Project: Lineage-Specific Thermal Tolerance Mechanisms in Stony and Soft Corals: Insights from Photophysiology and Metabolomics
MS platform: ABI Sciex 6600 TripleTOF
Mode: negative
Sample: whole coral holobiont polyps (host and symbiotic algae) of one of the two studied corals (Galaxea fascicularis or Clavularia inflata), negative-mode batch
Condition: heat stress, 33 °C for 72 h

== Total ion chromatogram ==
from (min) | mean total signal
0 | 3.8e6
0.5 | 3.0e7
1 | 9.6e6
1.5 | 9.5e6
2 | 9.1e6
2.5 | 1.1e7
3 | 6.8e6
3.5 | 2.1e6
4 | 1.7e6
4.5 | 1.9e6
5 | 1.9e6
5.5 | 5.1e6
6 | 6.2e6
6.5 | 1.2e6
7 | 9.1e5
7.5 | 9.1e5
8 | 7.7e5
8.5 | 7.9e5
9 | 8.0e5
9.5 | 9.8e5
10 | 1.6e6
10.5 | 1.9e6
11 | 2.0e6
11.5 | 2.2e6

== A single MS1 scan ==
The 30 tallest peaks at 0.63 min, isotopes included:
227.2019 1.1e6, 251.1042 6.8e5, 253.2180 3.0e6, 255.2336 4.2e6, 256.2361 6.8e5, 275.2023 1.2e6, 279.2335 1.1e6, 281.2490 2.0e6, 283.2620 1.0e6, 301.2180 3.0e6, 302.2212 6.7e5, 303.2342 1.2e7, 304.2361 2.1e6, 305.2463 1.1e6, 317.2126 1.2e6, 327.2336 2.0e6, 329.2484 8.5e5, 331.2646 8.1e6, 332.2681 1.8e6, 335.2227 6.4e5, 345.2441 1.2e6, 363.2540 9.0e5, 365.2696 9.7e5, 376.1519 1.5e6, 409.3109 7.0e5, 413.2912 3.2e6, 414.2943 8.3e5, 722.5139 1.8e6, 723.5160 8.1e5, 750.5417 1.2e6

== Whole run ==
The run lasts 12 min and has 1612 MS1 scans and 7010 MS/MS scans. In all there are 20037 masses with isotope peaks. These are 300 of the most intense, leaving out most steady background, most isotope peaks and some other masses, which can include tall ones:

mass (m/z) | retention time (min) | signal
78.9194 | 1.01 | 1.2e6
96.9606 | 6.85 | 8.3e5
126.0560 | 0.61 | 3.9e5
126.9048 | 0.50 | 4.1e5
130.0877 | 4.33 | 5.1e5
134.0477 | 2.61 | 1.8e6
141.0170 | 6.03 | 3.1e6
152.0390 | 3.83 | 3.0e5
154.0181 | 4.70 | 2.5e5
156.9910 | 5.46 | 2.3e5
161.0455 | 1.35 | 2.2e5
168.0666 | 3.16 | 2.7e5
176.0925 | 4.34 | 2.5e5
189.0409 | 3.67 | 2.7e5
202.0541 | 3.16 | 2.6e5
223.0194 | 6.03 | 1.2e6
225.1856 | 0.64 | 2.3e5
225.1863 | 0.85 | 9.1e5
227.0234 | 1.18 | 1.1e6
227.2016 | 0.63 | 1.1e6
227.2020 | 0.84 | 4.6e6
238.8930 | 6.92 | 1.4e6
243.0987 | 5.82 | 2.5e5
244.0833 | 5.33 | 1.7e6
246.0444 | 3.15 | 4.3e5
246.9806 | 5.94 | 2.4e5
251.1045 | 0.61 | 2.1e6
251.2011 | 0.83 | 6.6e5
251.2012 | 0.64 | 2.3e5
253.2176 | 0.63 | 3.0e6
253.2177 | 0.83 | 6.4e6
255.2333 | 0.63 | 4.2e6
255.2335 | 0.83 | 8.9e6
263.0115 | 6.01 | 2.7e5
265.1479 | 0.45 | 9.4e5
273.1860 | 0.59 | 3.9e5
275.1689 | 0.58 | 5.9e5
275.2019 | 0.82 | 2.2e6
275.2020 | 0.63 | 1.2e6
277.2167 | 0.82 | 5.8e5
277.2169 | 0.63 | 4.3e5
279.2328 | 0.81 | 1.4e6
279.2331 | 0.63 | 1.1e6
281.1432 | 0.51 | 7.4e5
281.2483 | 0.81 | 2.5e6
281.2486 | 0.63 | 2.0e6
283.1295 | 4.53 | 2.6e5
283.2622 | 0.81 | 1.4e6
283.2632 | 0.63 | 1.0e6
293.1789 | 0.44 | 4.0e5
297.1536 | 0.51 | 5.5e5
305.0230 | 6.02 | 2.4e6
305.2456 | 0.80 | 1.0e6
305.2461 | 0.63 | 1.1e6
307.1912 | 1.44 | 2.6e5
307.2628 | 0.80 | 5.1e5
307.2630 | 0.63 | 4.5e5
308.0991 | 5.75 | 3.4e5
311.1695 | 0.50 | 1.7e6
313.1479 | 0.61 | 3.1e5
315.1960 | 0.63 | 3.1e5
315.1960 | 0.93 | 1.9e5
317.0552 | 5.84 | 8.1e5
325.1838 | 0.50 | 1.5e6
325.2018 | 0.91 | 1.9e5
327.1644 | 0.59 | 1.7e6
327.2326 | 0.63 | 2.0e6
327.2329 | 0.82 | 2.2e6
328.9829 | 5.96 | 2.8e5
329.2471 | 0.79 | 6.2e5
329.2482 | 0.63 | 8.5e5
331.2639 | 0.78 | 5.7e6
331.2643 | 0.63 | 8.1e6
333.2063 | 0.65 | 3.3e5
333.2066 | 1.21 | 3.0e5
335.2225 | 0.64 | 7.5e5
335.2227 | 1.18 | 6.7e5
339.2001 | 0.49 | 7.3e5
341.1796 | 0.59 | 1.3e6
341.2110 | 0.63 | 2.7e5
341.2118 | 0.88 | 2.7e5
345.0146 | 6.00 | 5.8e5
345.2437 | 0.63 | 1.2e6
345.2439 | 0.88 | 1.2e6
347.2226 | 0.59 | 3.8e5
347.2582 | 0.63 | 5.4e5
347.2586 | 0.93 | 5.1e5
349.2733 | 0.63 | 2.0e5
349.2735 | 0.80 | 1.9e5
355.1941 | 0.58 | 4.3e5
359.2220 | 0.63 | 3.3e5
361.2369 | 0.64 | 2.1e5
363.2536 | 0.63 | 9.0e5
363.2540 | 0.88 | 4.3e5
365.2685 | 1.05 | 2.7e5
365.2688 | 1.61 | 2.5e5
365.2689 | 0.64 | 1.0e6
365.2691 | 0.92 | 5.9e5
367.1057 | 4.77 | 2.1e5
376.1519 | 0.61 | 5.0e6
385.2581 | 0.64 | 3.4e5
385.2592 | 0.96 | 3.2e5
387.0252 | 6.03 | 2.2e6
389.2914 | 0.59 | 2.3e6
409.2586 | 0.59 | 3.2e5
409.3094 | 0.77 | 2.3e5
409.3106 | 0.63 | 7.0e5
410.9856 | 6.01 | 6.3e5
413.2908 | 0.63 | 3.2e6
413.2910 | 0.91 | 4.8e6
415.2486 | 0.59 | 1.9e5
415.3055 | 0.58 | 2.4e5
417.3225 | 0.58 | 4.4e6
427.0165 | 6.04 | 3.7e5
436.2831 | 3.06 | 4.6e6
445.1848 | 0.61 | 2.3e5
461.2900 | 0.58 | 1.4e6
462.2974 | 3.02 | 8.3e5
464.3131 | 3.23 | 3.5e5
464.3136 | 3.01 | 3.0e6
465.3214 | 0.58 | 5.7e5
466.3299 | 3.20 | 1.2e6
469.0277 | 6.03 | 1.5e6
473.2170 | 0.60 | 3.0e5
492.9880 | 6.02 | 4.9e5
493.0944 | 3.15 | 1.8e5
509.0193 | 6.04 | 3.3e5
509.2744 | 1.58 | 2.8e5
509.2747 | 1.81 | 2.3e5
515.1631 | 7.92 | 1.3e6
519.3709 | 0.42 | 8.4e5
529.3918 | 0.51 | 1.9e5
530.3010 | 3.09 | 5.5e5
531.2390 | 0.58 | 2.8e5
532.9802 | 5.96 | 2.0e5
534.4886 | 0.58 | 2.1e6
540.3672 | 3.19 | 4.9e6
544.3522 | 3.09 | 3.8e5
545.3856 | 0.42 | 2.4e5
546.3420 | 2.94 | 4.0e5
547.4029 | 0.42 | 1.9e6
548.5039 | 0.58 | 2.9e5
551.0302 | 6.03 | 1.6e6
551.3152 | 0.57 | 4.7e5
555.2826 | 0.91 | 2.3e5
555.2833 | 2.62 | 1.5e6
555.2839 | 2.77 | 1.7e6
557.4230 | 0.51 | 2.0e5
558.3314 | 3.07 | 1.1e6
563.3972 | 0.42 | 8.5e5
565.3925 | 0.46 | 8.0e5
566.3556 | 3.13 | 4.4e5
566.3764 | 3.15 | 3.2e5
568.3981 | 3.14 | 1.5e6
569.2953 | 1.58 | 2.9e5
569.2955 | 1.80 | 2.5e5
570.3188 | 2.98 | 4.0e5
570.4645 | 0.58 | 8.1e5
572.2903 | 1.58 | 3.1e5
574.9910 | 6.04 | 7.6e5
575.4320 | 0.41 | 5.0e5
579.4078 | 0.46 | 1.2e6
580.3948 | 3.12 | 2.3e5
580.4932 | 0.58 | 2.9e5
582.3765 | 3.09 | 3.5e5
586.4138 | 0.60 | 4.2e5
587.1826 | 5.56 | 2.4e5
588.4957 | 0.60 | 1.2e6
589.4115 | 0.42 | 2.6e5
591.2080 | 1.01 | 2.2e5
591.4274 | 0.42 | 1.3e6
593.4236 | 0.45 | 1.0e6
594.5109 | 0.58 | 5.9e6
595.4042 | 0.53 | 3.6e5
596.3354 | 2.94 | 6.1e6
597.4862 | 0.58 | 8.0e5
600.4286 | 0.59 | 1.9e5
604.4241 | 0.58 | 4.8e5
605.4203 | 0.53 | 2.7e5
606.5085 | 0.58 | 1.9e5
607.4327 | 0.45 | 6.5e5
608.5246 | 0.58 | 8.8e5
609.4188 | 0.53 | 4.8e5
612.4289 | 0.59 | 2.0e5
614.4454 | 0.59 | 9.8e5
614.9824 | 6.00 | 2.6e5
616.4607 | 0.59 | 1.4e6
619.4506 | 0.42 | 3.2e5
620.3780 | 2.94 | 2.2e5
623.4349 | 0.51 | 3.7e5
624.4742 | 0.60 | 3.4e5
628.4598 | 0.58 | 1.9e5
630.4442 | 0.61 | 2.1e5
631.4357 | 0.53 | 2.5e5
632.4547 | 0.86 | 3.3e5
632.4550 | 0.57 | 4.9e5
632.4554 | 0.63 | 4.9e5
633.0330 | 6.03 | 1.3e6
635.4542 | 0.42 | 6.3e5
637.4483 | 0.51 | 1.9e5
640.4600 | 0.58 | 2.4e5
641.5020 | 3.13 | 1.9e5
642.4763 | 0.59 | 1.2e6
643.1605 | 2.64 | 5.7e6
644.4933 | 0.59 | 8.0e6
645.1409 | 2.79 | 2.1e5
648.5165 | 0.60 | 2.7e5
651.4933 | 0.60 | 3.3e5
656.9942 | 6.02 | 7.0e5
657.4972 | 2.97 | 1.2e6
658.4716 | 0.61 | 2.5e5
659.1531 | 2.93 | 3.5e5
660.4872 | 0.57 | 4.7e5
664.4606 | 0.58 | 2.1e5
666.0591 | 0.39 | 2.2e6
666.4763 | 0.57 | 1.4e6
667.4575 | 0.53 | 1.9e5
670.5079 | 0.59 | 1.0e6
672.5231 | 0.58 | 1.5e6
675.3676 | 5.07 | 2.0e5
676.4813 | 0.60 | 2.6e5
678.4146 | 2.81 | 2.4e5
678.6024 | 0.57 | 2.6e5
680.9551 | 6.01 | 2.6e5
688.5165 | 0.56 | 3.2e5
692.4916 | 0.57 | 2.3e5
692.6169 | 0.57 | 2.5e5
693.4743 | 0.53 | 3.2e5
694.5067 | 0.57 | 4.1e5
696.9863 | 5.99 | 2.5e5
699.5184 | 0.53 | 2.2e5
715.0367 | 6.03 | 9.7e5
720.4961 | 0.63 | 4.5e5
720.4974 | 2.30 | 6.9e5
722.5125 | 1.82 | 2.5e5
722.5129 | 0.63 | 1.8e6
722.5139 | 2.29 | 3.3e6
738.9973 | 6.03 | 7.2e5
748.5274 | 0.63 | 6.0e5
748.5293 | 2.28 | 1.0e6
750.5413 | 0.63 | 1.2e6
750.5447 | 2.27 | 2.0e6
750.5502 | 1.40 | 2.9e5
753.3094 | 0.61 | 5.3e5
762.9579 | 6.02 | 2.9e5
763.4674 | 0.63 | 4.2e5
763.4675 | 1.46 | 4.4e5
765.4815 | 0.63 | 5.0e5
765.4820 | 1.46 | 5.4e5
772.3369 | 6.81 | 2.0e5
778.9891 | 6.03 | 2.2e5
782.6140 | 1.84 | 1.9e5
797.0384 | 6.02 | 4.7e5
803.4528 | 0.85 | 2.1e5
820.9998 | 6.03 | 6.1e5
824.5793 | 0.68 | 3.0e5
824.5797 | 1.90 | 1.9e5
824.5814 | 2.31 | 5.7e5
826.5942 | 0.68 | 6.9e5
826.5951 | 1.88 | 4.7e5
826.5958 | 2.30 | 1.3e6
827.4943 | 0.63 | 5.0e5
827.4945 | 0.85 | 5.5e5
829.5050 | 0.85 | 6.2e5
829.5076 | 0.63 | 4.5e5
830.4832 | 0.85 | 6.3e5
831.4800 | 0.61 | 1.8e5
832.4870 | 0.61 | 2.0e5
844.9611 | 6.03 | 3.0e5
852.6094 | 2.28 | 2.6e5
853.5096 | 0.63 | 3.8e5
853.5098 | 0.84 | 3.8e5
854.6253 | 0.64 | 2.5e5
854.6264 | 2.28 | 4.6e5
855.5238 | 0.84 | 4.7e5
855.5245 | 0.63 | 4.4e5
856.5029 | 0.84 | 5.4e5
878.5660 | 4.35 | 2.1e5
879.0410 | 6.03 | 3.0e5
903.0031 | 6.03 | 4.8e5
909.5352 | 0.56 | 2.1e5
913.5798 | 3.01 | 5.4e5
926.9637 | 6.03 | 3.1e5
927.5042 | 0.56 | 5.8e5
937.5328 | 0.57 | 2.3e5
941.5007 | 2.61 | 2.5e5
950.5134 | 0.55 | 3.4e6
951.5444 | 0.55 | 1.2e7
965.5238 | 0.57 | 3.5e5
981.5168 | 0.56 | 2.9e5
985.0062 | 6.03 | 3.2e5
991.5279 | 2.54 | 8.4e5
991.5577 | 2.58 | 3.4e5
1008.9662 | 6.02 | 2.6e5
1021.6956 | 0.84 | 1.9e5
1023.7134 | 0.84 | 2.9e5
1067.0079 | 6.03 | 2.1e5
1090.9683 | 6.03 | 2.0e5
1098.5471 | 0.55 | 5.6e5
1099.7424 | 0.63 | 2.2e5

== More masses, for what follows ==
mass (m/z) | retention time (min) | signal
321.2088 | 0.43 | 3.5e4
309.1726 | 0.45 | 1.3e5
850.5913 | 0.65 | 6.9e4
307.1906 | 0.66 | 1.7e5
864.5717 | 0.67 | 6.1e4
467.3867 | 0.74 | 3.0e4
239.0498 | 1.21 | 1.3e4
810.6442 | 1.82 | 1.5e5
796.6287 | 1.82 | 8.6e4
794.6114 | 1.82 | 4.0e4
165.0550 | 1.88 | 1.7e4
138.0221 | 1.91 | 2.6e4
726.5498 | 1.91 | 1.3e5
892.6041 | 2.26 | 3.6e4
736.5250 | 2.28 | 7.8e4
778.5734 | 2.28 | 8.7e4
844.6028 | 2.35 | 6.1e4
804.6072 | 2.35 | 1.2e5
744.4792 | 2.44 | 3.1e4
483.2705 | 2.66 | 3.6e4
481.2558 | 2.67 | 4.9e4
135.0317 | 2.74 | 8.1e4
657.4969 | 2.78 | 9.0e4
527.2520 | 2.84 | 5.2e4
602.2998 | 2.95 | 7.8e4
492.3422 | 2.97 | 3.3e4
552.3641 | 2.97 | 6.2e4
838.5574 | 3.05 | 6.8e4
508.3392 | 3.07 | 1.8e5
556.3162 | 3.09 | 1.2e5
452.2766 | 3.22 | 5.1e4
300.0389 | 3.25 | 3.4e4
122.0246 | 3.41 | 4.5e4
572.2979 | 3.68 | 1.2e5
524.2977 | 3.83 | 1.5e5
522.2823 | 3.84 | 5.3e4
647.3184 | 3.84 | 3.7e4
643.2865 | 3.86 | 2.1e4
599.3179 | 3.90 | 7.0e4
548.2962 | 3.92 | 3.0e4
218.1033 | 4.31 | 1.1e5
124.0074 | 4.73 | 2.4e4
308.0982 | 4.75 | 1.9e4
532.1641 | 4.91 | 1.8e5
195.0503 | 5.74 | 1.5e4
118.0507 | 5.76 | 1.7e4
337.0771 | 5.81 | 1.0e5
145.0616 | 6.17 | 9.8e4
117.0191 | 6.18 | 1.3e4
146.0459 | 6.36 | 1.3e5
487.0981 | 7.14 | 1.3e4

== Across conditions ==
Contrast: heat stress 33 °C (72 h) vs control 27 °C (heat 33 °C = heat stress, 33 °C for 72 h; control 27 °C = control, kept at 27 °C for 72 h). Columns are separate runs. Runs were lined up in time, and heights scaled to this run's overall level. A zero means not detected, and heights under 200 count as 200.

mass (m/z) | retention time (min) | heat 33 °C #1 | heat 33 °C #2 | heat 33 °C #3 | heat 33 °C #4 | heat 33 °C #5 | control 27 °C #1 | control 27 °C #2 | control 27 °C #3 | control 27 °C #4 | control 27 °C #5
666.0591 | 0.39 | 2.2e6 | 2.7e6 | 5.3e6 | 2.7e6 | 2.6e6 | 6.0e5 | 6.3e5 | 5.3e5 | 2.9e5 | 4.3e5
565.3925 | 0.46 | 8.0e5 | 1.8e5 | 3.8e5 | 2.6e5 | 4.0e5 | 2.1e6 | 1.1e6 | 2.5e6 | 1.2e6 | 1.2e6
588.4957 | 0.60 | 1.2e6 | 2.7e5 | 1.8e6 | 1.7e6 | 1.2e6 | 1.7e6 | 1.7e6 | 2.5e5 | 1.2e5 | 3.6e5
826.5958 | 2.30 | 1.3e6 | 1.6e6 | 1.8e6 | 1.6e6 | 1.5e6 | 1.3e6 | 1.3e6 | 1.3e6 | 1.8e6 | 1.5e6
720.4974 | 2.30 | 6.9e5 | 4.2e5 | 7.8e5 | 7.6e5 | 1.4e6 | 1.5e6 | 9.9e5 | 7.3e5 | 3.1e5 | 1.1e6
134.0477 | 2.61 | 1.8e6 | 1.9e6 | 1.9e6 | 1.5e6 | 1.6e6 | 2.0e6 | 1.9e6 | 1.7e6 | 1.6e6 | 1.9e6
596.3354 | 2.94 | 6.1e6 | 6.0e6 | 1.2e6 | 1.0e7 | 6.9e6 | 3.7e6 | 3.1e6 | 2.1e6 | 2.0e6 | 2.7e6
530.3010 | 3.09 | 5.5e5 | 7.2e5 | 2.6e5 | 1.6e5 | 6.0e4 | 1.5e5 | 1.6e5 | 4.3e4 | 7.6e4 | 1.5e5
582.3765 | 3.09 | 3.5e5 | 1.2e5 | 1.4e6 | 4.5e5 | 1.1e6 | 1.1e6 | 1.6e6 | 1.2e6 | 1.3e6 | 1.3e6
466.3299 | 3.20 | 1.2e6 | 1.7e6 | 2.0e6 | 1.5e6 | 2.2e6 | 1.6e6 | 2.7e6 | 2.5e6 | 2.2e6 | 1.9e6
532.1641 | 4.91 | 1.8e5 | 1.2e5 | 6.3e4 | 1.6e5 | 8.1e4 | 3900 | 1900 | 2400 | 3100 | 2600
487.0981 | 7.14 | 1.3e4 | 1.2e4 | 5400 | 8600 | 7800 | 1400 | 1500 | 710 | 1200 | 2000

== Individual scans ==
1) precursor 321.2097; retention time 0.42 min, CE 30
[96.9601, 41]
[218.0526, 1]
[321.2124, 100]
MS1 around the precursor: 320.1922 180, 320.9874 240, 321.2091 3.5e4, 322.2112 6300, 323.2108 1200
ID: [M-H]- of C16H34O4S; a weak lead is Hexadecyl sulfate, CCCCCCCCCCCCCCCCOS(=O)(=O)O or something close to it. Estimated probability 0.54. Likely class: Organic sulfuric acids and derivatives.
Chance of each structure for C16H34O4S [M-H]-:
29% Hexadecyl sulfate, CCCCCCCCCCCCCCCCOS(=O)(=O)O
9% 2-hexyldecyl hydrogen sulfate, CCCCCCCCC(CCCCCC)COS(=O)(=O)O
8% hexadecan-8-yl hydrogen sulfate, CCCCCCCCC(CCCCCCC)OS(=O)(=O)O
7% hexadecan-7-yl hydrogen sulfate, CCCCCCCCCC(CCCCCC)OS(=O)(=O)O
4% 13-methylpentadecyl hydrogen sulfate, CCC(C)CCCCCCCCCCCCOS(=O)(=O)O
43% something else
Peak assignments:
m/z 96.9601 HO4S-
m/z 321.2124 precursor

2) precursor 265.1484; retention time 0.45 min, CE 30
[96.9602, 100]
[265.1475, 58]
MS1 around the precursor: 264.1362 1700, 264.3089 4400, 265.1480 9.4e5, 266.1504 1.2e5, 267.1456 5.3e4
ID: [M-H]- of C12H26O4S; probably Dodecyl sulfate, CCCCCCCCCCCCOS(=O)(=O)O or a near isomer. Estimated probability 0.81. Likely class: Organic sulfuric acids and derivatives.
Peak assignments:
m/z 96.9602 HO4S-
m/z 265.1475 precursor

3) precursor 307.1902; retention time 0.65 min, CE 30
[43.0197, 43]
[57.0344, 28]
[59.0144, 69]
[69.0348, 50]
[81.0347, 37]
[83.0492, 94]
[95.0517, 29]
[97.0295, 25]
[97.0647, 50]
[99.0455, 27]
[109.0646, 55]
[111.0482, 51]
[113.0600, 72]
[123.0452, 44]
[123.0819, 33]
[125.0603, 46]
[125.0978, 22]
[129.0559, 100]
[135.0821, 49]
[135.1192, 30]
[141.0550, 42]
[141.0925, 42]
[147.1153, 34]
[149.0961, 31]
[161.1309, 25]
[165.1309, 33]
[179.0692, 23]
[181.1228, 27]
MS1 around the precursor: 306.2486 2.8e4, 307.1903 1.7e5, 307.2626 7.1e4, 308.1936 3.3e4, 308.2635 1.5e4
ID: Tentatively the lipid FA 18:4;O2 (C18H28O4, [M-H]-). Estimated probability 0.74.
Peak assignments:
m/z 43.0197 C2H3O-
m/z 57.0344 C3H5O-
m/z 59.0144 C2H3O2-
m/z 69.0348 C4H5O-
m/z 81.0347 C5H5O-
m/z 83.0492 C5H7O-
m/z 97.0295 C5H5O2-
m/z 97.0647 C6H9O-
m/z 99.0455 C5H7O2-
m/z 113.0600 C6H9O2-
m/z 123.0452 C7H7O2-
m/z 123.0819 C8H11O-
m/z 125.0603 C7H9O2-
m/z 125.0978 C8H13O-
m/z 129.0559 C6H9O3-
m/z 135.0821 C9H11O-
m/z 141.0550 C7H9O3-
m/z 141.0925 C8H13O2-
m/z 149.0961 C10H13O-
m/z 181.1228 C11H17O2-

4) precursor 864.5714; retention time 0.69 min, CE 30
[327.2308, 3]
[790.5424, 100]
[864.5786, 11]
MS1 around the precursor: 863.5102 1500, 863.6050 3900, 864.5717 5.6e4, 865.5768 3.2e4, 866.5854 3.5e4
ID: Likely the lipid PC 38:6 (C46H80NO8P, [M+CH3COO]-). Estimated probability 0.84.

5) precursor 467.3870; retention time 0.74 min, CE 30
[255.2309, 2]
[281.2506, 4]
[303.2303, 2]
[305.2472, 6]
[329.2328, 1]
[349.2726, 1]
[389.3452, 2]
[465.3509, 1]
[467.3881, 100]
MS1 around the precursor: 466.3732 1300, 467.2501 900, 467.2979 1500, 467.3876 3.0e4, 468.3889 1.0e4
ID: Tentatively the lipid FA 32:6 (C32H52O2, [M-H]-). Estimated probability 0.55.
Peak assignments:
m/z 281.2506 C18H33O2-
m/z 305.2472 C20H33O2-
m/z 389.3452 C26H45O2- (loss of C6H6)
m/z 467.3881 precursor

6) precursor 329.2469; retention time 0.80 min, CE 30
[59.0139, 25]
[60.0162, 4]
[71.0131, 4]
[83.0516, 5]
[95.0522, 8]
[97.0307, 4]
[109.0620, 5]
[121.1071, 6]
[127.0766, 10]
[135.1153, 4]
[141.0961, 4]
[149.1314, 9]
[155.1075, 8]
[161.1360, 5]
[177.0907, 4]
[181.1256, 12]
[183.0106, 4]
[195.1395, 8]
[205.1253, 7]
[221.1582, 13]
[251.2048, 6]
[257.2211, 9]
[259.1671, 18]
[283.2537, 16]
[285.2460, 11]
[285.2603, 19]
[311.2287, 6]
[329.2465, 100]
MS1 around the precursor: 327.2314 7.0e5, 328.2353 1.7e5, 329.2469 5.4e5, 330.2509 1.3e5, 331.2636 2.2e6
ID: Tentatively the lipid FA 22:5 (C22H34O2, [M-H]-).

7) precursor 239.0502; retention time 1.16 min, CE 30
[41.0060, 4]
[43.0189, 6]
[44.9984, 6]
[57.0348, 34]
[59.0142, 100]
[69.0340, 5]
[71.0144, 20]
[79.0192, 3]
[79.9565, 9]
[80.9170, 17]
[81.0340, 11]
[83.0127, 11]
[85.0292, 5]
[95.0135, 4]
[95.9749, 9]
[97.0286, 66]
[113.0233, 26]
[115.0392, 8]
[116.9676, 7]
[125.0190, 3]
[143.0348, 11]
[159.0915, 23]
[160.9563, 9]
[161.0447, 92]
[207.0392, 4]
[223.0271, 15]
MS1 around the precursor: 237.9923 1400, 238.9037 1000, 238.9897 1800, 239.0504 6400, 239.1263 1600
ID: Tentatively 2-(1H-indol-3-yl)ethylsulfamic acid, O=S(=O)(O)NCCc1c[nH]c2ccccc12 (C10H12N2O3S, [M-H]-). This scan alone may not settle the call. Estimated probability 0.69.
Chance of each structure for C10H12N2O3S [M-H]-:
69% 2-(1H-indol-3-yl)ethylsulfamic acid, O=S(=O)(O)NCCc1c[nH]c2ccccc12
31% something else
Peak assignments:
m/z 43.0189 C2H3O-
m/z 44.9984 CHO2-
m/z 57.0348 C3H5O-
m/z 59.0142 C2H3O2-
m/z 69.0340 C4H5O-
m/z 71.0144 C3H3O2-
m/z 81.0340 C5H5O-
m/z 83.0127 C4H3O2-
m/z 85.0292 C4H5O2-
m/z 95.0135 C5H3O2-
m/z 97.0286 C5H5O2-
m/z 113.0233 C5H5O3-
m/z 115.0392 C5H7O3-
m/z 159.0915 C10H11N2- (loss of SO3)

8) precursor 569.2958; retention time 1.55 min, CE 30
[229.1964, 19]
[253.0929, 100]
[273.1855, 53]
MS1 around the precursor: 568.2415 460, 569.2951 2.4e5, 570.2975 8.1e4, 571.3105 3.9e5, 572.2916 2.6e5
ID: Tentatively the lipid MGMG 18:5 (C27H42O9, [M+CH3COO]-). Estimated probability 0.57.
Peak assignments:
m/z 229.1964 C17H25-
m/z 253.0929 C9H17O8-
m/z 273.1855 C18H25O2-

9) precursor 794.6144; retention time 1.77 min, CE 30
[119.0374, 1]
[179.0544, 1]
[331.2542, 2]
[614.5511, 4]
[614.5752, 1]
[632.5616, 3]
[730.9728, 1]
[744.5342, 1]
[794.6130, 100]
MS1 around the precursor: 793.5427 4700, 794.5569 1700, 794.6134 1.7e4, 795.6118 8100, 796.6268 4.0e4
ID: Likely the lipid HexCer 40:3;O3 (C46H85NO9, [M-H]-). Estimated probability 0.87.
Peak assignments:
m/z 119.0374 C7H5NO-•
m/z 614.5511 C40H72NO3-
m/z 614.5752 C37H76NO5-
m/z 632.5616 C40H74NO4-
m/z 794.6130 precursor

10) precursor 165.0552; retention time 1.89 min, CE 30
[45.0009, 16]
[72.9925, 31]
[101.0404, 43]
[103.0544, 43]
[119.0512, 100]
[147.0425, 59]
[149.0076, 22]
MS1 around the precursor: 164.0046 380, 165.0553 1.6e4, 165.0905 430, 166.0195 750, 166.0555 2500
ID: C9H10O3, seen as [M-H]-. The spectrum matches 3-phenyllactic acid, O=C(O)C(O)Cc1ccccc1 (MSI level 2). Class: Phenylpropanoic acids.
Peak assignments:
m/z 72.9925 C2HO3- (loss of C7H8)
m/z 101.0404 C8H5- (loss of CH2O2 + H2O)
m/z 103.0544 C8H7- (loss of CH2O3)
m/z 119.0512 C8H7O- (loss of CH2O2)

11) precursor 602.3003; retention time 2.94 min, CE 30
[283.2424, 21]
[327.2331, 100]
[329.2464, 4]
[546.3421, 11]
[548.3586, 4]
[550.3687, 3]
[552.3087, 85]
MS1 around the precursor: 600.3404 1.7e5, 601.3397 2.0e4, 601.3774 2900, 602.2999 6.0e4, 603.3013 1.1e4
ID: Tentatively the lipid LPC 22:6 (C30H50NO7P, [M+Cl]-). Estimated probability 0.67.
Peak assignments:
m/z 283.2424 C21H31-
m/z 327.2331 C22H31O2-

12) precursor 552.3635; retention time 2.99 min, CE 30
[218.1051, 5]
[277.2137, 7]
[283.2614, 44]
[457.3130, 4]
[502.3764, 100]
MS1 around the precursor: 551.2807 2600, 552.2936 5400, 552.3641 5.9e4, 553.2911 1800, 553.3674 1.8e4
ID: [M+Cl]- of C28H55NO7; a weak lead is LDGCC 18:0, CCCCCCCCCCCCCCCCCC(=O)OCC(O)COC(OCC[N+](C)(C)C)C(=O)[O-] or something close to it. Estimated probability 0.57.
Peak assignments:
m/z 502.3764 C27H52NO7- (loss of CH3Cl)

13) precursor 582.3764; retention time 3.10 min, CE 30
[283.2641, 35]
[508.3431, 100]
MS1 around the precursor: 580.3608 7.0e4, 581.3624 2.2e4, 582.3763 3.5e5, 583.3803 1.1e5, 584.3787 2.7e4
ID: Likely the lipid LPC 18:0 (C26H54NO7P, [M+CH3COO]-). Estimated probability 0.80.
Peak assignments:
m/z 283.2641 C18H35O2-
m/z 508.3431 C25H51NO7P- (loss of C3H6O2)

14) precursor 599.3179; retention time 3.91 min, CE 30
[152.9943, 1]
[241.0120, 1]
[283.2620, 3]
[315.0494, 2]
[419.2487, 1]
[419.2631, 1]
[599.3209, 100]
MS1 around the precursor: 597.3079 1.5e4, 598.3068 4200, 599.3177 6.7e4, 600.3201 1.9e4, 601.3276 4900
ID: Level 3: LPI 18:0 | C27H53O12P | [M-H]-.
Peak assignments:
m/z 241.0120 C6H10O8P-
m/z 419.2631 C21H39O8-
m/z 599.3209 precursor

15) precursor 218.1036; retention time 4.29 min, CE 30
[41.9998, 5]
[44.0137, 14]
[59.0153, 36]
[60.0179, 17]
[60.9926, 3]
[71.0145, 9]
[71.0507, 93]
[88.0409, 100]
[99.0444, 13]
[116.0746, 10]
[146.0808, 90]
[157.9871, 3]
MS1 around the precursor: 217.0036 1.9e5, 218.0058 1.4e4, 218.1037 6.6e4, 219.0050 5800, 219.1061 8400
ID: pantothenic acid, C9H17NO5, [M-H]-, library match (level 2). SMILES CC(C)(CO)C(O)C(=O)NCCC(=O)O. Belongs to Organic oxygen compounds > Organooxygen compounds.
Peak assignments:
m/z 44.0137 CH2NO-
m/z 71.0145 C3H3O2-
m/z 71.0507 C4H7O-
m/z 88.0409 C3H6NO2-
m/z 99.0444 C5H7O2-

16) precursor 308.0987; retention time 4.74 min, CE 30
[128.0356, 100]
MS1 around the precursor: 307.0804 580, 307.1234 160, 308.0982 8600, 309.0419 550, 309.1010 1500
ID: [M-H]- of C11H19NO9; a weak lead is NC(CCC(=O)OC1OC(CO)C(O)C(O)C1O)C(=O)O or something close to it. This scan alone may not settle the call. Estimated probability 0.50.
Chance of each structure for C11H19NO9 [M-H]-:
30% NC(CCC(=O)OC1OC(CO)C(O)C(O)C1O)C(=O)O
70% something else
Peak assignments:
m/z 128.0356 C5H6NO3-

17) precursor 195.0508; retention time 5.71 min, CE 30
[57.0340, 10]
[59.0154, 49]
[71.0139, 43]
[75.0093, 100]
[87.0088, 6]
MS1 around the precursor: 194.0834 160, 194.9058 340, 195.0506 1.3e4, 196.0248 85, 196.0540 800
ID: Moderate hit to Gluconic acid, O=C(O)C(O)C(O)C(O)C(O)CO; C6H12O7 as [M-H]-. The formula is firmer than the structure. Compound class: Organic oxygen compounds > Organooxygen compounds.
Peak assignments:
m/z 57.0340 C3H5O-
m/z 71.0139 C3H3O2-
m/z 75.0093 C2H3O3-
m/z 87.0088 C3H3O3-

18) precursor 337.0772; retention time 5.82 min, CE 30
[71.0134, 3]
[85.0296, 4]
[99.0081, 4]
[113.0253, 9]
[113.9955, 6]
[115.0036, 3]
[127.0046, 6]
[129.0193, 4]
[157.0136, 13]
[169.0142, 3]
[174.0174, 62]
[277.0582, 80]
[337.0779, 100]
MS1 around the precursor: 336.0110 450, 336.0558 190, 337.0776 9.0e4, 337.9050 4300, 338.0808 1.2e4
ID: Formula C12H18O11, ion [M-H]-. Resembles ascorbyl glucoside (O=C1OC(C(O)CO)C(O)=C1OC1OC(CO)C(O)C(O)C1O) but not peak for peak; possibly an isomer. Class: Fatty Acyls.
Peak assignments:
m/z 71.0134 C3H3O2-
m/z 99.0081 C4H3O3-
m/z 113.0253 C5H5O3-
m/z 129.0193 C5H5O4-
m/z 157.0136 C6H5O5-
m/z 174.0174 C6H6O6-•
m/z 277.0582 C10H13O9- (loss of C2H4O2)
m/z 337.0779 precursor

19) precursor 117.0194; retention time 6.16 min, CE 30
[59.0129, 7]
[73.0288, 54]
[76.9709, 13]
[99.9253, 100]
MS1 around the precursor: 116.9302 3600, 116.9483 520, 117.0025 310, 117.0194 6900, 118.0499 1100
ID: Likely Succinic acid, O=C(O)CCC(=O)O (C4H6O4, [M-H]-). Much of the strong signal is not assigned to this ion.

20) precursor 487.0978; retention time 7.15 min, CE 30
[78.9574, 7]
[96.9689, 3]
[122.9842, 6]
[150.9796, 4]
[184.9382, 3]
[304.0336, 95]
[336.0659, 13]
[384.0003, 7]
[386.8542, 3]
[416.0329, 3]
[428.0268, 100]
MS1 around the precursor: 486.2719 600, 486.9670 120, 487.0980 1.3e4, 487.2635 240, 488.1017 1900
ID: Neutral formula C14H26N4O11P2 ([M-H]-); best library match Citicoline, SMILES C[N+](C)(C)CCOP(=O)(O)OP(=O)([O-])OCC1OC(n2ccc(N)nc2=O)C(O)C1O. Class: Nucleosides, nucleotides, and analogues > Pyrimidine nucleotides.
Peak assignments:
m/z 96.9689 H2O4P- dihydrogen phosphate
m/z 122.9842 C2H4O4P-
m/z 150.9796 C3H4O5P-
m/z 336.0659 C11H18N2O6P2-•
m/z 384.0003 C9H12N3O10P2-
m/z 428.0268 C11H16N3O11P2- (loss of C3H9N)

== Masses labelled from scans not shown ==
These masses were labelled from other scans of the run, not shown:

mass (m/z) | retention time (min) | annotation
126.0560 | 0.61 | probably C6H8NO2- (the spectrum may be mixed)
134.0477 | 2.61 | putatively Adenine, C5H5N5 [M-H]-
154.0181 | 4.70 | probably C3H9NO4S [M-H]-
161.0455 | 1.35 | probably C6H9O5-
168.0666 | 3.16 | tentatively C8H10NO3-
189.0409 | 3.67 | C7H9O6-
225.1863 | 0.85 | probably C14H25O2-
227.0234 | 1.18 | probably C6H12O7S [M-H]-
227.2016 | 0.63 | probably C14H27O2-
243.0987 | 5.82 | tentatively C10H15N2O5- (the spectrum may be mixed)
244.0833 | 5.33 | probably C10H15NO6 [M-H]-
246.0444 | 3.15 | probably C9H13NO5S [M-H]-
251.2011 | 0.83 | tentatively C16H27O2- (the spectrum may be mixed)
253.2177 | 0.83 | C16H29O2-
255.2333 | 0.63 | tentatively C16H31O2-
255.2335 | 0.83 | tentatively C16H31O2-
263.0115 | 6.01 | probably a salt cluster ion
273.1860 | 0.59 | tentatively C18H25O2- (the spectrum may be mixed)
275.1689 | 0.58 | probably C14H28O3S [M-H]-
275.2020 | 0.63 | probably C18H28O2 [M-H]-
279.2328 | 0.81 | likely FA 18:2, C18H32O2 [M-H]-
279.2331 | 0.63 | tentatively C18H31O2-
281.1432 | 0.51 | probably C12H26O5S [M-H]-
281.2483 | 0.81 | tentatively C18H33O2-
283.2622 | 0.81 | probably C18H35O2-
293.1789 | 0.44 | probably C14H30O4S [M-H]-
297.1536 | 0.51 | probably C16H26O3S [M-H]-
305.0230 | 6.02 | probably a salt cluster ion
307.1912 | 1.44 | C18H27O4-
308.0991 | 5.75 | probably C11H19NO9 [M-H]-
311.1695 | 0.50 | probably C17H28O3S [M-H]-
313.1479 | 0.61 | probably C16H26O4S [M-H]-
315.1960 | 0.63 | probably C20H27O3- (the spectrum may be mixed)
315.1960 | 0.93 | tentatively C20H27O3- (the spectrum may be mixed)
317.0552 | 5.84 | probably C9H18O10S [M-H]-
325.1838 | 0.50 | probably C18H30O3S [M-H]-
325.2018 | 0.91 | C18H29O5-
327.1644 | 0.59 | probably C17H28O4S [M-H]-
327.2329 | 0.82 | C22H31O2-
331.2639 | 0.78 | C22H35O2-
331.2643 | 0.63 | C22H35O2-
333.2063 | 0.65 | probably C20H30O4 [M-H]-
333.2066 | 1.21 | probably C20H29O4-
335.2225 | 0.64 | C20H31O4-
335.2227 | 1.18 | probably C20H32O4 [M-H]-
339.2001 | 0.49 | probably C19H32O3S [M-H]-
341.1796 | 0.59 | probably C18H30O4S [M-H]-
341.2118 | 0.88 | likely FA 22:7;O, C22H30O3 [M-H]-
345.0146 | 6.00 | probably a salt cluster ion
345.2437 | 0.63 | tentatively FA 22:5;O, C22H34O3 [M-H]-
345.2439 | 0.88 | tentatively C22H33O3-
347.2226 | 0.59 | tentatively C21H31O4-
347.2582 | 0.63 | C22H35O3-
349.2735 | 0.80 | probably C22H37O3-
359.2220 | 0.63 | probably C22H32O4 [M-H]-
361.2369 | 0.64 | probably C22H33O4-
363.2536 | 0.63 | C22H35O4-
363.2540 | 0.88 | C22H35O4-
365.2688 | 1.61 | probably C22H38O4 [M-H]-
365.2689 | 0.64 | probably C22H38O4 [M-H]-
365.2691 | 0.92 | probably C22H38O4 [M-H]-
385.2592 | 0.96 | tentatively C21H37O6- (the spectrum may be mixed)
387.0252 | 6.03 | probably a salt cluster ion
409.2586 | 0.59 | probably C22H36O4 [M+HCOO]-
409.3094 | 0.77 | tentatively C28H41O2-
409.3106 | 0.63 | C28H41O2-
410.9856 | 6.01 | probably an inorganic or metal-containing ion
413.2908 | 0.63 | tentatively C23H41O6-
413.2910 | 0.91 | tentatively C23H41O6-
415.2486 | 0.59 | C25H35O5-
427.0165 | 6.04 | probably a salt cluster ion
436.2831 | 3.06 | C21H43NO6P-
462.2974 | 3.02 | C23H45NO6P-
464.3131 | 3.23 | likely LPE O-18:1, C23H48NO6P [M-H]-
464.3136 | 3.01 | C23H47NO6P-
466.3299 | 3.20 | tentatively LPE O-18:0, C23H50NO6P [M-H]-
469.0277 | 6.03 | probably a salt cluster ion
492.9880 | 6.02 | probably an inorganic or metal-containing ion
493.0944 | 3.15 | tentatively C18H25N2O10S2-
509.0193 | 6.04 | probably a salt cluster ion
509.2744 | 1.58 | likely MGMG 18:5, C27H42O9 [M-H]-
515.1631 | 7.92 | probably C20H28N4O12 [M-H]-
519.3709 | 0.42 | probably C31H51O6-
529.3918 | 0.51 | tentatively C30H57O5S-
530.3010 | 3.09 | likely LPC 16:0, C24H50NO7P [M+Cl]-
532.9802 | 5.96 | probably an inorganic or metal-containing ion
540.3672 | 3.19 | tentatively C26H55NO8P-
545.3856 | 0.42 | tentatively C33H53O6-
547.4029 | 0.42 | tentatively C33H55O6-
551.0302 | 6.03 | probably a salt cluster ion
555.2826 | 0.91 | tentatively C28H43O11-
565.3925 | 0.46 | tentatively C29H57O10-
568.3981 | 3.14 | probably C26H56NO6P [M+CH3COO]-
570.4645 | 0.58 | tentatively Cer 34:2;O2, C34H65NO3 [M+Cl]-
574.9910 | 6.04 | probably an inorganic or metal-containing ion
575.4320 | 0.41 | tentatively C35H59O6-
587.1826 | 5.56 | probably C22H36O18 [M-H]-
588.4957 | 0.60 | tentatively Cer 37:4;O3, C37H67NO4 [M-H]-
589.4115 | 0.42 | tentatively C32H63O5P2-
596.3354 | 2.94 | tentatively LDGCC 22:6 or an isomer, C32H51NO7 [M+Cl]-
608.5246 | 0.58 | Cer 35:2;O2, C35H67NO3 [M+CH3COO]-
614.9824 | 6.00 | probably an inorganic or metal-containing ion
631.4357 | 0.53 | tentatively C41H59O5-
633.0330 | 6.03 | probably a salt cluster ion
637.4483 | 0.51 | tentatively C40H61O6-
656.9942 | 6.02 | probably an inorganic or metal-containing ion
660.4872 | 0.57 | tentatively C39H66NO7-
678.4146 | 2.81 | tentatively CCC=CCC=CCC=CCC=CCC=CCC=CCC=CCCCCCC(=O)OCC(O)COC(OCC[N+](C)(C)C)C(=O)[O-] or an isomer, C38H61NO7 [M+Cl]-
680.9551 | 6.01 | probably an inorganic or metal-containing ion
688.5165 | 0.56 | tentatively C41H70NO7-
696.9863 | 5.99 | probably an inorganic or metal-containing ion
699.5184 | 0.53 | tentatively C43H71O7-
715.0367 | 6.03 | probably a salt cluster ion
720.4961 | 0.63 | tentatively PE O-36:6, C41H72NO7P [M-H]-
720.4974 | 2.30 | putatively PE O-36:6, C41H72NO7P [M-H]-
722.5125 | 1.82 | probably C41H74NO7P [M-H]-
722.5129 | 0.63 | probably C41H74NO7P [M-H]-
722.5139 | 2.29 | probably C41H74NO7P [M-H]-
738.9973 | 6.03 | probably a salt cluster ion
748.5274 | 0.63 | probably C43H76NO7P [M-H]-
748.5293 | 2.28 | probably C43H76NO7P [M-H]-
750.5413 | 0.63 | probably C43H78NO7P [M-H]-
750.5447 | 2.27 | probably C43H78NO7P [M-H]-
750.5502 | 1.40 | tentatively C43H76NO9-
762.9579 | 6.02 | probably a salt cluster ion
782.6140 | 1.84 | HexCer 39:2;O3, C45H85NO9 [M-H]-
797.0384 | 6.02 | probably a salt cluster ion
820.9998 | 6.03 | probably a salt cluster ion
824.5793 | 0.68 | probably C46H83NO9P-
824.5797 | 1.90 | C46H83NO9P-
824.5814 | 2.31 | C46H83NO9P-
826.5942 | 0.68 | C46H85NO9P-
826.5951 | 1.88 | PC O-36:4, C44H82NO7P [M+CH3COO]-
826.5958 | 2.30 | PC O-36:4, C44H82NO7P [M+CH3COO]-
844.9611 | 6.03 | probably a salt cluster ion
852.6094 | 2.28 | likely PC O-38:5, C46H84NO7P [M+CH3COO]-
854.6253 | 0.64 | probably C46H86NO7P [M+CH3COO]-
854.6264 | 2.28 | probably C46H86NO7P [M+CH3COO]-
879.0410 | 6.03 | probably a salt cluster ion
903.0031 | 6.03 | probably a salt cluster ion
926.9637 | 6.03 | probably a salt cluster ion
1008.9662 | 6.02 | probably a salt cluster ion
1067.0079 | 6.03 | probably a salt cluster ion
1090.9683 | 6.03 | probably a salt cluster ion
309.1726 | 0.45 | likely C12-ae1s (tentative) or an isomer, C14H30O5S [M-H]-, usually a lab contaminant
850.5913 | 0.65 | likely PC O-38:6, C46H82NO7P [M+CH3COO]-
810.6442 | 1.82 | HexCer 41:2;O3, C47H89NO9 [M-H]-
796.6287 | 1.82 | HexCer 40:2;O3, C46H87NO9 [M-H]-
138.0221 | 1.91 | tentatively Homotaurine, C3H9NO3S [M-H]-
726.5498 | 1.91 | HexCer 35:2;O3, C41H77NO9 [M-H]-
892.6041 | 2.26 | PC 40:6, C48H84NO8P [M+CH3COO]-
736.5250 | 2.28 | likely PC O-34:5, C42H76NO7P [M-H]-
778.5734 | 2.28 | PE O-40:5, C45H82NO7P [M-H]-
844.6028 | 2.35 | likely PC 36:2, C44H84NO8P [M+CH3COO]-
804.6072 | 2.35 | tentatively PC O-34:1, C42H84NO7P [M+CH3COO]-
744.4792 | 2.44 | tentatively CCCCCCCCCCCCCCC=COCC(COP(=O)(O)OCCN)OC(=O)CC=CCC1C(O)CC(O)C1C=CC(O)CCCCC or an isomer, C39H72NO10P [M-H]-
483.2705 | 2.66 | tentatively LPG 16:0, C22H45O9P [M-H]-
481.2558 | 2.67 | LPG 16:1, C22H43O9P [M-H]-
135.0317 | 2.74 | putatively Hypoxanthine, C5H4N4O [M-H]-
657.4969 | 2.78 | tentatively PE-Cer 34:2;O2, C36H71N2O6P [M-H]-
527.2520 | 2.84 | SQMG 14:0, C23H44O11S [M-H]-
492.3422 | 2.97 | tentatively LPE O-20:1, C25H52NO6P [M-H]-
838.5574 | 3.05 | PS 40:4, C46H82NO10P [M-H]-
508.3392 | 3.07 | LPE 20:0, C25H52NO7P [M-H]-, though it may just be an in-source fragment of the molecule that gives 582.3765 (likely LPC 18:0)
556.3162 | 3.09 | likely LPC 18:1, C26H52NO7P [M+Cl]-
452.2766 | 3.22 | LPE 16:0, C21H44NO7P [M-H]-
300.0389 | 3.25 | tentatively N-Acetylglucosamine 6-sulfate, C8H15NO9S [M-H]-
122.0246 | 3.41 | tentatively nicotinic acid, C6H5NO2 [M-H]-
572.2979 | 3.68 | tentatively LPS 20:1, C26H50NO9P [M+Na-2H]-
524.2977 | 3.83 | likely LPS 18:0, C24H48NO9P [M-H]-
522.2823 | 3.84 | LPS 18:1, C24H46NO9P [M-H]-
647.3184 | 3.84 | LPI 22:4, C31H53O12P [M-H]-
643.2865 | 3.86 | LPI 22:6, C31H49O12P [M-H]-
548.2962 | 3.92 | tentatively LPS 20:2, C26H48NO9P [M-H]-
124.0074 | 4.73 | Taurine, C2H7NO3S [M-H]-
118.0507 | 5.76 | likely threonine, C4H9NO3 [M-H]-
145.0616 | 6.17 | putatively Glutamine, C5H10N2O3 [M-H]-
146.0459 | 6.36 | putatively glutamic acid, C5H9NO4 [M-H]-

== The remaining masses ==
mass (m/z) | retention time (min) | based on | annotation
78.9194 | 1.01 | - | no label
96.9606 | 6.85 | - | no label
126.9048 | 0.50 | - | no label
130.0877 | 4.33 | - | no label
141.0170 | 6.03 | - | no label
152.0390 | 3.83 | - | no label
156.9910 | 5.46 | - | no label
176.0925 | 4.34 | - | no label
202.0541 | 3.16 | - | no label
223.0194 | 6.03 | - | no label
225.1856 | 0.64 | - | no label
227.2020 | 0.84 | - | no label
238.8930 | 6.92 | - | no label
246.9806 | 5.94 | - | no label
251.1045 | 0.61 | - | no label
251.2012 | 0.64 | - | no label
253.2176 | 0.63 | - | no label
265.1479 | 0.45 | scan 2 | likely Dodecyl sulfate or an isomer, C12H26O4S [M-H]-, usually a lab contaminant
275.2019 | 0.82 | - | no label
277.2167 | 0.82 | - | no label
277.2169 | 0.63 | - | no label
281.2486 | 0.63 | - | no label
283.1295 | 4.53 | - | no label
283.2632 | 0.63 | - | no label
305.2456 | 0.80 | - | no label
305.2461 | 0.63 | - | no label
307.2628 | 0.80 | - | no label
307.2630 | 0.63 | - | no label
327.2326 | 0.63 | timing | probably [M-H-H2O]- of the molecule that gives 345.2437 (tentatively FA 22:5;O)
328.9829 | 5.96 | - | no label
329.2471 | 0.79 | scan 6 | tentatively FA 22:5, C22H34O2 [M-H]-
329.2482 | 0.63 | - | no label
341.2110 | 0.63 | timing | probably [M-H-H2O]- of the molecule that gives 359.2220 (C22H32O4)
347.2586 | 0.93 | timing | probably [M-H-H2O]- of the molecule that gives 365.2691 (C22H38O4)
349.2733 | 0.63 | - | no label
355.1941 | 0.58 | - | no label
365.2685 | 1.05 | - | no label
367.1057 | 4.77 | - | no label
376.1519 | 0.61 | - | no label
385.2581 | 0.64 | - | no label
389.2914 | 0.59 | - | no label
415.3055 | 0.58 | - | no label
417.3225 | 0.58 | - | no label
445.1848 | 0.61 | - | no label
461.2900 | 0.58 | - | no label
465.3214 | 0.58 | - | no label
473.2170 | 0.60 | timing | probably [M+CF3COO]- of the molecule that gives 359.2220 (C22H32O4)
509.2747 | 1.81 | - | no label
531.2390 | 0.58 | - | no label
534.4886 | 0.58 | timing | probably [M-H]- of the molecule that gives 570.4645 (tentatively Cer 34:2;O2)
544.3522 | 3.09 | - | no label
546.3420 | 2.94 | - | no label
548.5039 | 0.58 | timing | probably [M-H]- of the molecule that gives 608.5246 (Cer 35:2;O2)
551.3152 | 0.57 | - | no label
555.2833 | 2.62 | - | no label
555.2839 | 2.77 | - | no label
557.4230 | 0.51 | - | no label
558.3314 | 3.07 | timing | probably [M+Cl]- of the molecule that gives 582.3765 (likely LPC 18:0)
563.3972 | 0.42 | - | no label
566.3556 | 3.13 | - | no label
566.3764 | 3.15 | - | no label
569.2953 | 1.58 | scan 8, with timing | probably [M+CH3COO]- of the molecule that gives 509.2744 (likely MGMG 18:5)
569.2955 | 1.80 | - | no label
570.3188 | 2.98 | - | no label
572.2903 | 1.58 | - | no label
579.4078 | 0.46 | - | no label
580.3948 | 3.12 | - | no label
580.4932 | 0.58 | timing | probably [M+HCOO]- of the molecule that gives 570.4645 (tentatively Cer 34:2;O2)
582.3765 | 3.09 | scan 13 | likely LPC 18:0, C26H54NO7P [M+CH3COO]-
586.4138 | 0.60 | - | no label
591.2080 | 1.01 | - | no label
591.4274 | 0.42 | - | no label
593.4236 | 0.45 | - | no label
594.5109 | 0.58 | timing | probably [M+HCOO]- of the molecule that gives 608.5246 (Cer 35:2;O2)
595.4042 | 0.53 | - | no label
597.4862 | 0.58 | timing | probably [M+NO3]- of the molecule that gives 570.4645 (tentatively Cer 34:2;O2)
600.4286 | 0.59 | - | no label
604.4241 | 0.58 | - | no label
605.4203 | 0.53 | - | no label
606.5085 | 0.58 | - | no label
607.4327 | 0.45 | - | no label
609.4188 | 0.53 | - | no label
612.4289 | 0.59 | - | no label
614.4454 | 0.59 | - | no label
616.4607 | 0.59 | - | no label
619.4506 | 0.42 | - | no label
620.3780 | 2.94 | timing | probably [M+CH3COO]- of the molecule that gives 596.3354 (tentatively LDGCC 22:6 or an isomer)
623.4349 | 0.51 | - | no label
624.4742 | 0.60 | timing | probably [M+Cl]- of the molecule that gives 588.4957 (tentatively Cer 37:4;O3)
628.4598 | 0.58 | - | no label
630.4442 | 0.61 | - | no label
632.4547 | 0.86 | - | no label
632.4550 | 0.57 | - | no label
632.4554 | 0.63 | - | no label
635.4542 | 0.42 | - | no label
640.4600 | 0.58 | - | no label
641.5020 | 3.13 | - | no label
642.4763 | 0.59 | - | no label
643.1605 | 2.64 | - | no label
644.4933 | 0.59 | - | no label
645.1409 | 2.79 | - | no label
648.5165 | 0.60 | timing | probably [M+CH3COO]- of the molecule that gives 588.4957 (tentatively Cer 37:4;O3)
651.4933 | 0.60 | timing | probably [M+NO3]- of the molecule that gives 588.4957 (tentatively Cer 37:4;O3)
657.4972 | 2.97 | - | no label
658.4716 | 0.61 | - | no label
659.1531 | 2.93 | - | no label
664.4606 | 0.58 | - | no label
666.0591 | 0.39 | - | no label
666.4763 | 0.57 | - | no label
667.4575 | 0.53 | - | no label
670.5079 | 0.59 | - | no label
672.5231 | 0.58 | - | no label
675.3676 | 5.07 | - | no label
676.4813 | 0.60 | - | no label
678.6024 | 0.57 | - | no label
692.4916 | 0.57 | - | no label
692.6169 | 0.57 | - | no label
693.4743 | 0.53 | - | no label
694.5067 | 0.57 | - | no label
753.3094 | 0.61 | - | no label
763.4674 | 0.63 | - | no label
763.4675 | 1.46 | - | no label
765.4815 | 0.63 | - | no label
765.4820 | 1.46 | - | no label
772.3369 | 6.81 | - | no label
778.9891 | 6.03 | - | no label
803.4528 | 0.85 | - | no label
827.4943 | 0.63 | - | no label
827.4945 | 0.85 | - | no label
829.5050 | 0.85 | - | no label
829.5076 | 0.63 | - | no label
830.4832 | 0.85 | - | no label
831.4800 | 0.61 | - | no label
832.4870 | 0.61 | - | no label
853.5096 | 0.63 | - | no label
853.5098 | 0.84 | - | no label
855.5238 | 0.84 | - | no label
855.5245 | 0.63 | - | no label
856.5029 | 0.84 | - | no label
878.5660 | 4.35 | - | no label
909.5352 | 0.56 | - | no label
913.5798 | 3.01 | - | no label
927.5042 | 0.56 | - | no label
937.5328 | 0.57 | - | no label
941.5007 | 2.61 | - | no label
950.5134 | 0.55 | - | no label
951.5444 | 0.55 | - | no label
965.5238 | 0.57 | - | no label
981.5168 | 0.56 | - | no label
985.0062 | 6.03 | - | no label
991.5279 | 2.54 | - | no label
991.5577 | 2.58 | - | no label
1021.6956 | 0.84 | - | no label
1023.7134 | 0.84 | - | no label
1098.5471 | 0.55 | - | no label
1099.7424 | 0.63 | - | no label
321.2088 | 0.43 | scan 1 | tentatively Hexadecyl sulfate or an isomer, C16H34O4S [M-H]-, usually a lab contaminant
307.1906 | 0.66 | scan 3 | tentatively FA 18:4;O2, C18H28O4 [M-H]-
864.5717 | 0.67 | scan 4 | likely PC 38:6, C46H80NO8P [M+CH3COO]-
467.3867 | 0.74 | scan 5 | tentatively FA 32:6, C32H52O2 [M-H]-
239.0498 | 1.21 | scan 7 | tentatively 2-(1H-indol-3-yl)ethylsulfamic acid, C10H12N2O3S [M-H]-
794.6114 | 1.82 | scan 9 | likely HexCer 40:3;O3, C46H85NO9 [M-H]-
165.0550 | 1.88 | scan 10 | putatively 3-phenyllactic acid, C9H10O3 [M-H]-
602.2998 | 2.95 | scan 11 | tentatively LPC 22:6, C30H50NO7P [M+Cl]-
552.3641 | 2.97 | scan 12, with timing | tentatively LDGCC 18:0 or an isomer, C28H55NO7 [M+Cl]-, though it may just be [M+CH3COO]- of the molecule that gives 492.3422 (tentatively LPE O-20:1)
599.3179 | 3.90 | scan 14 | LPI 18:0, C27H53O12P [M-H]-
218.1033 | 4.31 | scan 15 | putatively pantothenic acid, C9H17NO5 [M-H]-
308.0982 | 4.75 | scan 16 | tentatively NC(CCC(=O)OC1OC(CO)C(O)C(O)C1O)C(=O)O or an isomer, C11H19NO9 [M-H]-
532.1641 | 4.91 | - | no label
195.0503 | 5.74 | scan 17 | tentatively Gluconic acid or an isomer, C6H12O7 [M-H]-
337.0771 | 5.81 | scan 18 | tentatively ascorbyl glucoside or an isomer, C12H18O11 [M-H]-
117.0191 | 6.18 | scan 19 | likely Succinic acid, C4H6O4 [M-H]- (the spectrum may be mixed)
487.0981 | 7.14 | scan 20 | putatively Citicoline, C14H26N4O11P2 [M-H]-

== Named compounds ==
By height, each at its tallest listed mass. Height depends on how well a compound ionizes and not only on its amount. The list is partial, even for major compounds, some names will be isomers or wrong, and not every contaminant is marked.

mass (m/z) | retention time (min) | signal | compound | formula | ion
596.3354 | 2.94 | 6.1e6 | tentatively LDGCC 22:6 or an isomer | C32H51NO7 | [M+Cl]-
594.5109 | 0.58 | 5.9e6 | Cer 35:2;O2 | C35H67NO3 | probably [M+HCOO]-
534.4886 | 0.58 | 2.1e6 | tentatively Cer 34:2;O2 | C34H65NO3 | probably [M-H]-
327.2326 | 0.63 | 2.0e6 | tentatively FA 22:5;O | C22H34O3 | probably [M-H-H2O]-
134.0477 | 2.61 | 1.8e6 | putatively Adenine | C5H5N5 | [M-H]-
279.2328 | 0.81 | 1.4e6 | likely FA 18:2 | C18H32O2 | [M-H]-
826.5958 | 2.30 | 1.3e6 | PC O-36:4 | C44H82NO7P | [M+CH3COO]-
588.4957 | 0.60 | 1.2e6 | tentatively Cer 37:4;O3 | C37H67NO4 | [M-H]-
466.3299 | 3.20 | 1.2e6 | tentatively LPE O-18:0 | C23H50NO6P | [M-H]-
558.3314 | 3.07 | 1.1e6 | likely LPC 18:0 | C26H54NO7P | probably [M+Cl]-
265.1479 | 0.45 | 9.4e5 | likely Dodecyl sulfate or an isomer, usually a lab contaminant | C12H26O4S | [M-H]-
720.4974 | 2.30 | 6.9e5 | putatively PE O-36:6 | C41H72NO7P | [M-H]-
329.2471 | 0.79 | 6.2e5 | tentatively FA 22:5 | C22H34O2 | [M-H]-
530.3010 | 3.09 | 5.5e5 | likely LPC 16:0 | C24H50NO7P | [M+Cl]-
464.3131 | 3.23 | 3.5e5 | likely LPE O-18:1 | C23H48NO6P | [M-H]-
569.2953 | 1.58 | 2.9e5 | likely MGMG 18:5 | C27H42O9 | probably [M+CH3COO]-
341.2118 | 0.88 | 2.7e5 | likely FA 22:7;O | C22H30O3 | [M-H]-
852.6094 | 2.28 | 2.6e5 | likely PC O-38:5 | C46H84NO7P | [M+CH3COO]-
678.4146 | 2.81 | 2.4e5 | tentatively CCC=CCC=CCC=CCC=CCC=CCC=CCC=CCCCCCC(=O)OCC(O)COC(OCC[N+](C)(C)C)C(=O)[O-] or an isomer | C38H61NO7 | [M+Cl]-
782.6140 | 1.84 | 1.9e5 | HexCer 39:2;O3 | C45H85NO9 | [M-H]-
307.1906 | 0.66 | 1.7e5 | tentatively FA 18:4;O2 | C18H28O4 | [M-H]-
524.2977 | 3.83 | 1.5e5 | likely LPS 18:0 | C24H48NO9P | [M-H]-
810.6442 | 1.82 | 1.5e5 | HexCer 41:2;O3 | C47H89NO9 | [M-H]-
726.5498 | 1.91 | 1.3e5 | HexCer 35:2;O3 | C41H77NO9 | [M-H]-
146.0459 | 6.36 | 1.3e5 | putatively glutamic acid | C5H9NO4 | [M-H]-
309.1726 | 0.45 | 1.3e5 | likely C12-ae1s (tentative) or an isomer, usually a lab contaminant | C14H30O5S | [M-H]-
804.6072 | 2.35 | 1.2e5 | tentatively PC O-34:1 | C42H84NO7P | [M+CH3COO]-
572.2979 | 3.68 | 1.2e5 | tentatively LPS 20:1 | C26H50NO9P | [M+Na-2H]-
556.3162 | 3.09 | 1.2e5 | likely LPC 18:1 | C26H52NO7P | [M+Cl]-
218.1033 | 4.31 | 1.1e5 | putatively pantothenic acid | C9H17NO5 | [M-H]-
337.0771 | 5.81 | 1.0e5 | tentatively ascorbyl glucoside or an isomer | C12H18O11 | [M-H]-
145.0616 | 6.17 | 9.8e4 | putatively Glutamine | C5H10N2O3 | [M-H]-
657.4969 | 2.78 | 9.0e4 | tentatively PE-Cer 34:2;O2 | C36H71N2O6P | [M-H]-
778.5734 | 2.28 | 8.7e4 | PE O-40:5 | C45H82NO7P | [M-H]-
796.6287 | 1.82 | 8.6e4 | HexCer 40:2;O3 | C46H87NO9 | [M-H]-
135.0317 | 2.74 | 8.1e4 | putatively Hypoxanthine | C5H4N4O | [M-H]-
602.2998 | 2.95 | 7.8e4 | tentatively LPC 22:6 | C30H50NO7P | [M+Cl]-
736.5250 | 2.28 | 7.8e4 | likely PC O-34:5 | C42H76NO7P | [M-H]-
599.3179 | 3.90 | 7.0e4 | LPI 18:0 | C27H53O12P | [M-H]-
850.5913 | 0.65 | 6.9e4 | likely PC O-38:6 | C46H82NO7P | [M+CH3COO]-
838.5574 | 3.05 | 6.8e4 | PS 40:4 | C46H82NO10P | [M-H]-
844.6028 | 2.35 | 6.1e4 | likely PC 36:2 | C44H84NO8P | [M+CH3COO]-
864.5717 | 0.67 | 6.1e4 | likely PC 38:6 | C46H80NO8P | [M+CH3COO]-
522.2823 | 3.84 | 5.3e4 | LPS 18:1 | C24H46NO9P | [M-H]-
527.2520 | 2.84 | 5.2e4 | SQMG 14:0 | C23H44O11S | [M-H]-
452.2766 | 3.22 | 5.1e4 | LPE 16:0 | C21H44NO7P | [M-H]-
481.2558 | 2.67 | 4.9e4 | LPG 16:1 | C22H43O9P | [M-H]-
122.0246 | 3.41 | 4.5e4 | tentatively nicotinic acid | C6H5NO2 | [M-H]-
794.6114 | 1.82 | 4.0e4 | likely HexCer 40:3;O3 | C46H85NO9 | [M-H]-
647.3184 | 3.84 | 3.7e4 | LPI 22:4 | C31H53O12P | [M-H]-
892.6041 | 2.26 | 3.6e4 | PC 40:6 | C48H84NO8P | [M+CH3COO]-
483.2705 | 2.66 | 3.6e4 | tentatively LPG 16:0 | C22H45O9P | [M-H]-
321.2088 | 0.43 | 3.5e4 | tentatively Hexadecyl sulfate or an isomer, usually a lab contaminant | C16H34O4S | [M-H]-
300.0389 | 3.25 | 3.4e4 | tentatively N-Acetylglucosamine 6-sulfate | C8H15NO9S | [M-H]-
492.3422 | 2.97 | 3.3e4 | tentatively LPE O-20:1 | C25H52NO6P | [M-H]-
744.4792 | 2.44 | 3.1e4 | tentatively CCCCCCCCCCCCCCC=COCC(COP(=O)(O)OCCN)OC(=O)CC=CCC1C(O)CC(O)C1C=CC(O)CCCCC or an isomer | C39H72NO10P | [M-H]-
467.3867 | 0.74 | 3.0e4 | tentatively FA 32:6 | C32H52O2 | [M-H]-
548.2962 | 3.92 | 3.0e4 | tentatively LPS 20:2 | C26H48NO9P | [M-H]-
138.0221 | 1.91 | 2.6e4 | tentatively Homotaurine | C3H9NO3S | [M-H]-
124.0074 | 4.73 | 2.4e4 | Taurine | C2H7NO3S | [M-H]-
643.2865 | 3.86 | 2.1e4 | LPI 22:6 | C31H49O12P | [M-H]-
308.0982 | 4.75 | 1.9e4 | tentatively NC(CCC(=O)OC1OC(CO)C(O)C(O)C1O)C(=O)O or an isomer | C11H19NO9 | [M-H]-
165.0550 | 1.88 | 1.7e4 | putatively 3-phenyllactic acid | C9H10O3 | [M-H]-
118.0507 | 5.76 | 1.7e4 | likely threonine | C4H9NO3 | [M-H]-
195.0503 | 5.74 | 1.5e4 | tentatively Gluconic acid or an isomer | C6H12O7 | [M-H]-
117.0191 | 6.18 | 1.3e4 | likely Succinic acid (the spectrum may be mixed) | C4H6O4 | [M-H]-
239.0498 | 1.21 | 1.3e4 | tentatively 2-(1H-indol-3-yl)ethylsulfamic acid | C10H12N2O3S | [M-H]-
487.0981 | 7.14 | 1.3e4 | putatively Citicoline | C14H26N4O11P2 | [M-H]-

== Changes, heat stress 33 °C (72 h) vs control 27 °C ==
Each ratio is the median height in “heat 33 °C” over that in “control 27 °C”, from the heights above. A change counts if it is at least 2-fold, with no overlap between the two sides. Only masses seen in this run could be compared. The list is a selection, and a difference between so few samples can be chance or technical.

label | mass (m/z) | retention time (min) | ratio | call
no label | 532.1641 | 4.91 | 46 | higher in heat 33 °C
putatively Citicoline, C14H26N4O11P2 [M-H]- | 487.0981 | 7.14 | 6.1 | higher in heat 33 °C
no label | 666.0591 | 0.39 | 5.1 | higher in heat 33 °C
tentatively Cer 37:4;O3, C37H67NO4 [M-H]- | 588.4957 | 0.60 | 3.3 | no clear change
tentatively LDGCC 22:6 or an isomer, C32H51NO7 [M+Cl]- | 596.3354 | 2.94 | 2.3 | no clear change
likely LPC 16:0, C24H50NO7P [M+Cl]- | 530.3010 | 3.09 | 1.7 | no clear change
PC O-36:4, C44H82NO7P [M+CH3COO]- | 826.5958 | 2.30 | 1.2 | no clear change
putatively Adenine, C5H5N5 [M-H]- | 134.0477 | 2.61 | 0.95 | no clear change
tentatively LPE O-18:0, C23H50NO6P [M-H]- | 466.3299 | 3.20 | 0.77 | no clear change
putatively PE O-36:6, C41H72NO7P [M-H]- | 720.4974 | 2.30 | 0.77 | no clear change
likely LPC 18:0, C26H54NO7P [M+CH3COO]- | 582.3765 | 3.09 | 0.35 | no clear change
tentatively C29H57O10- | 565.3925 | 0.46 | 0.32 | lower in heat 33 °C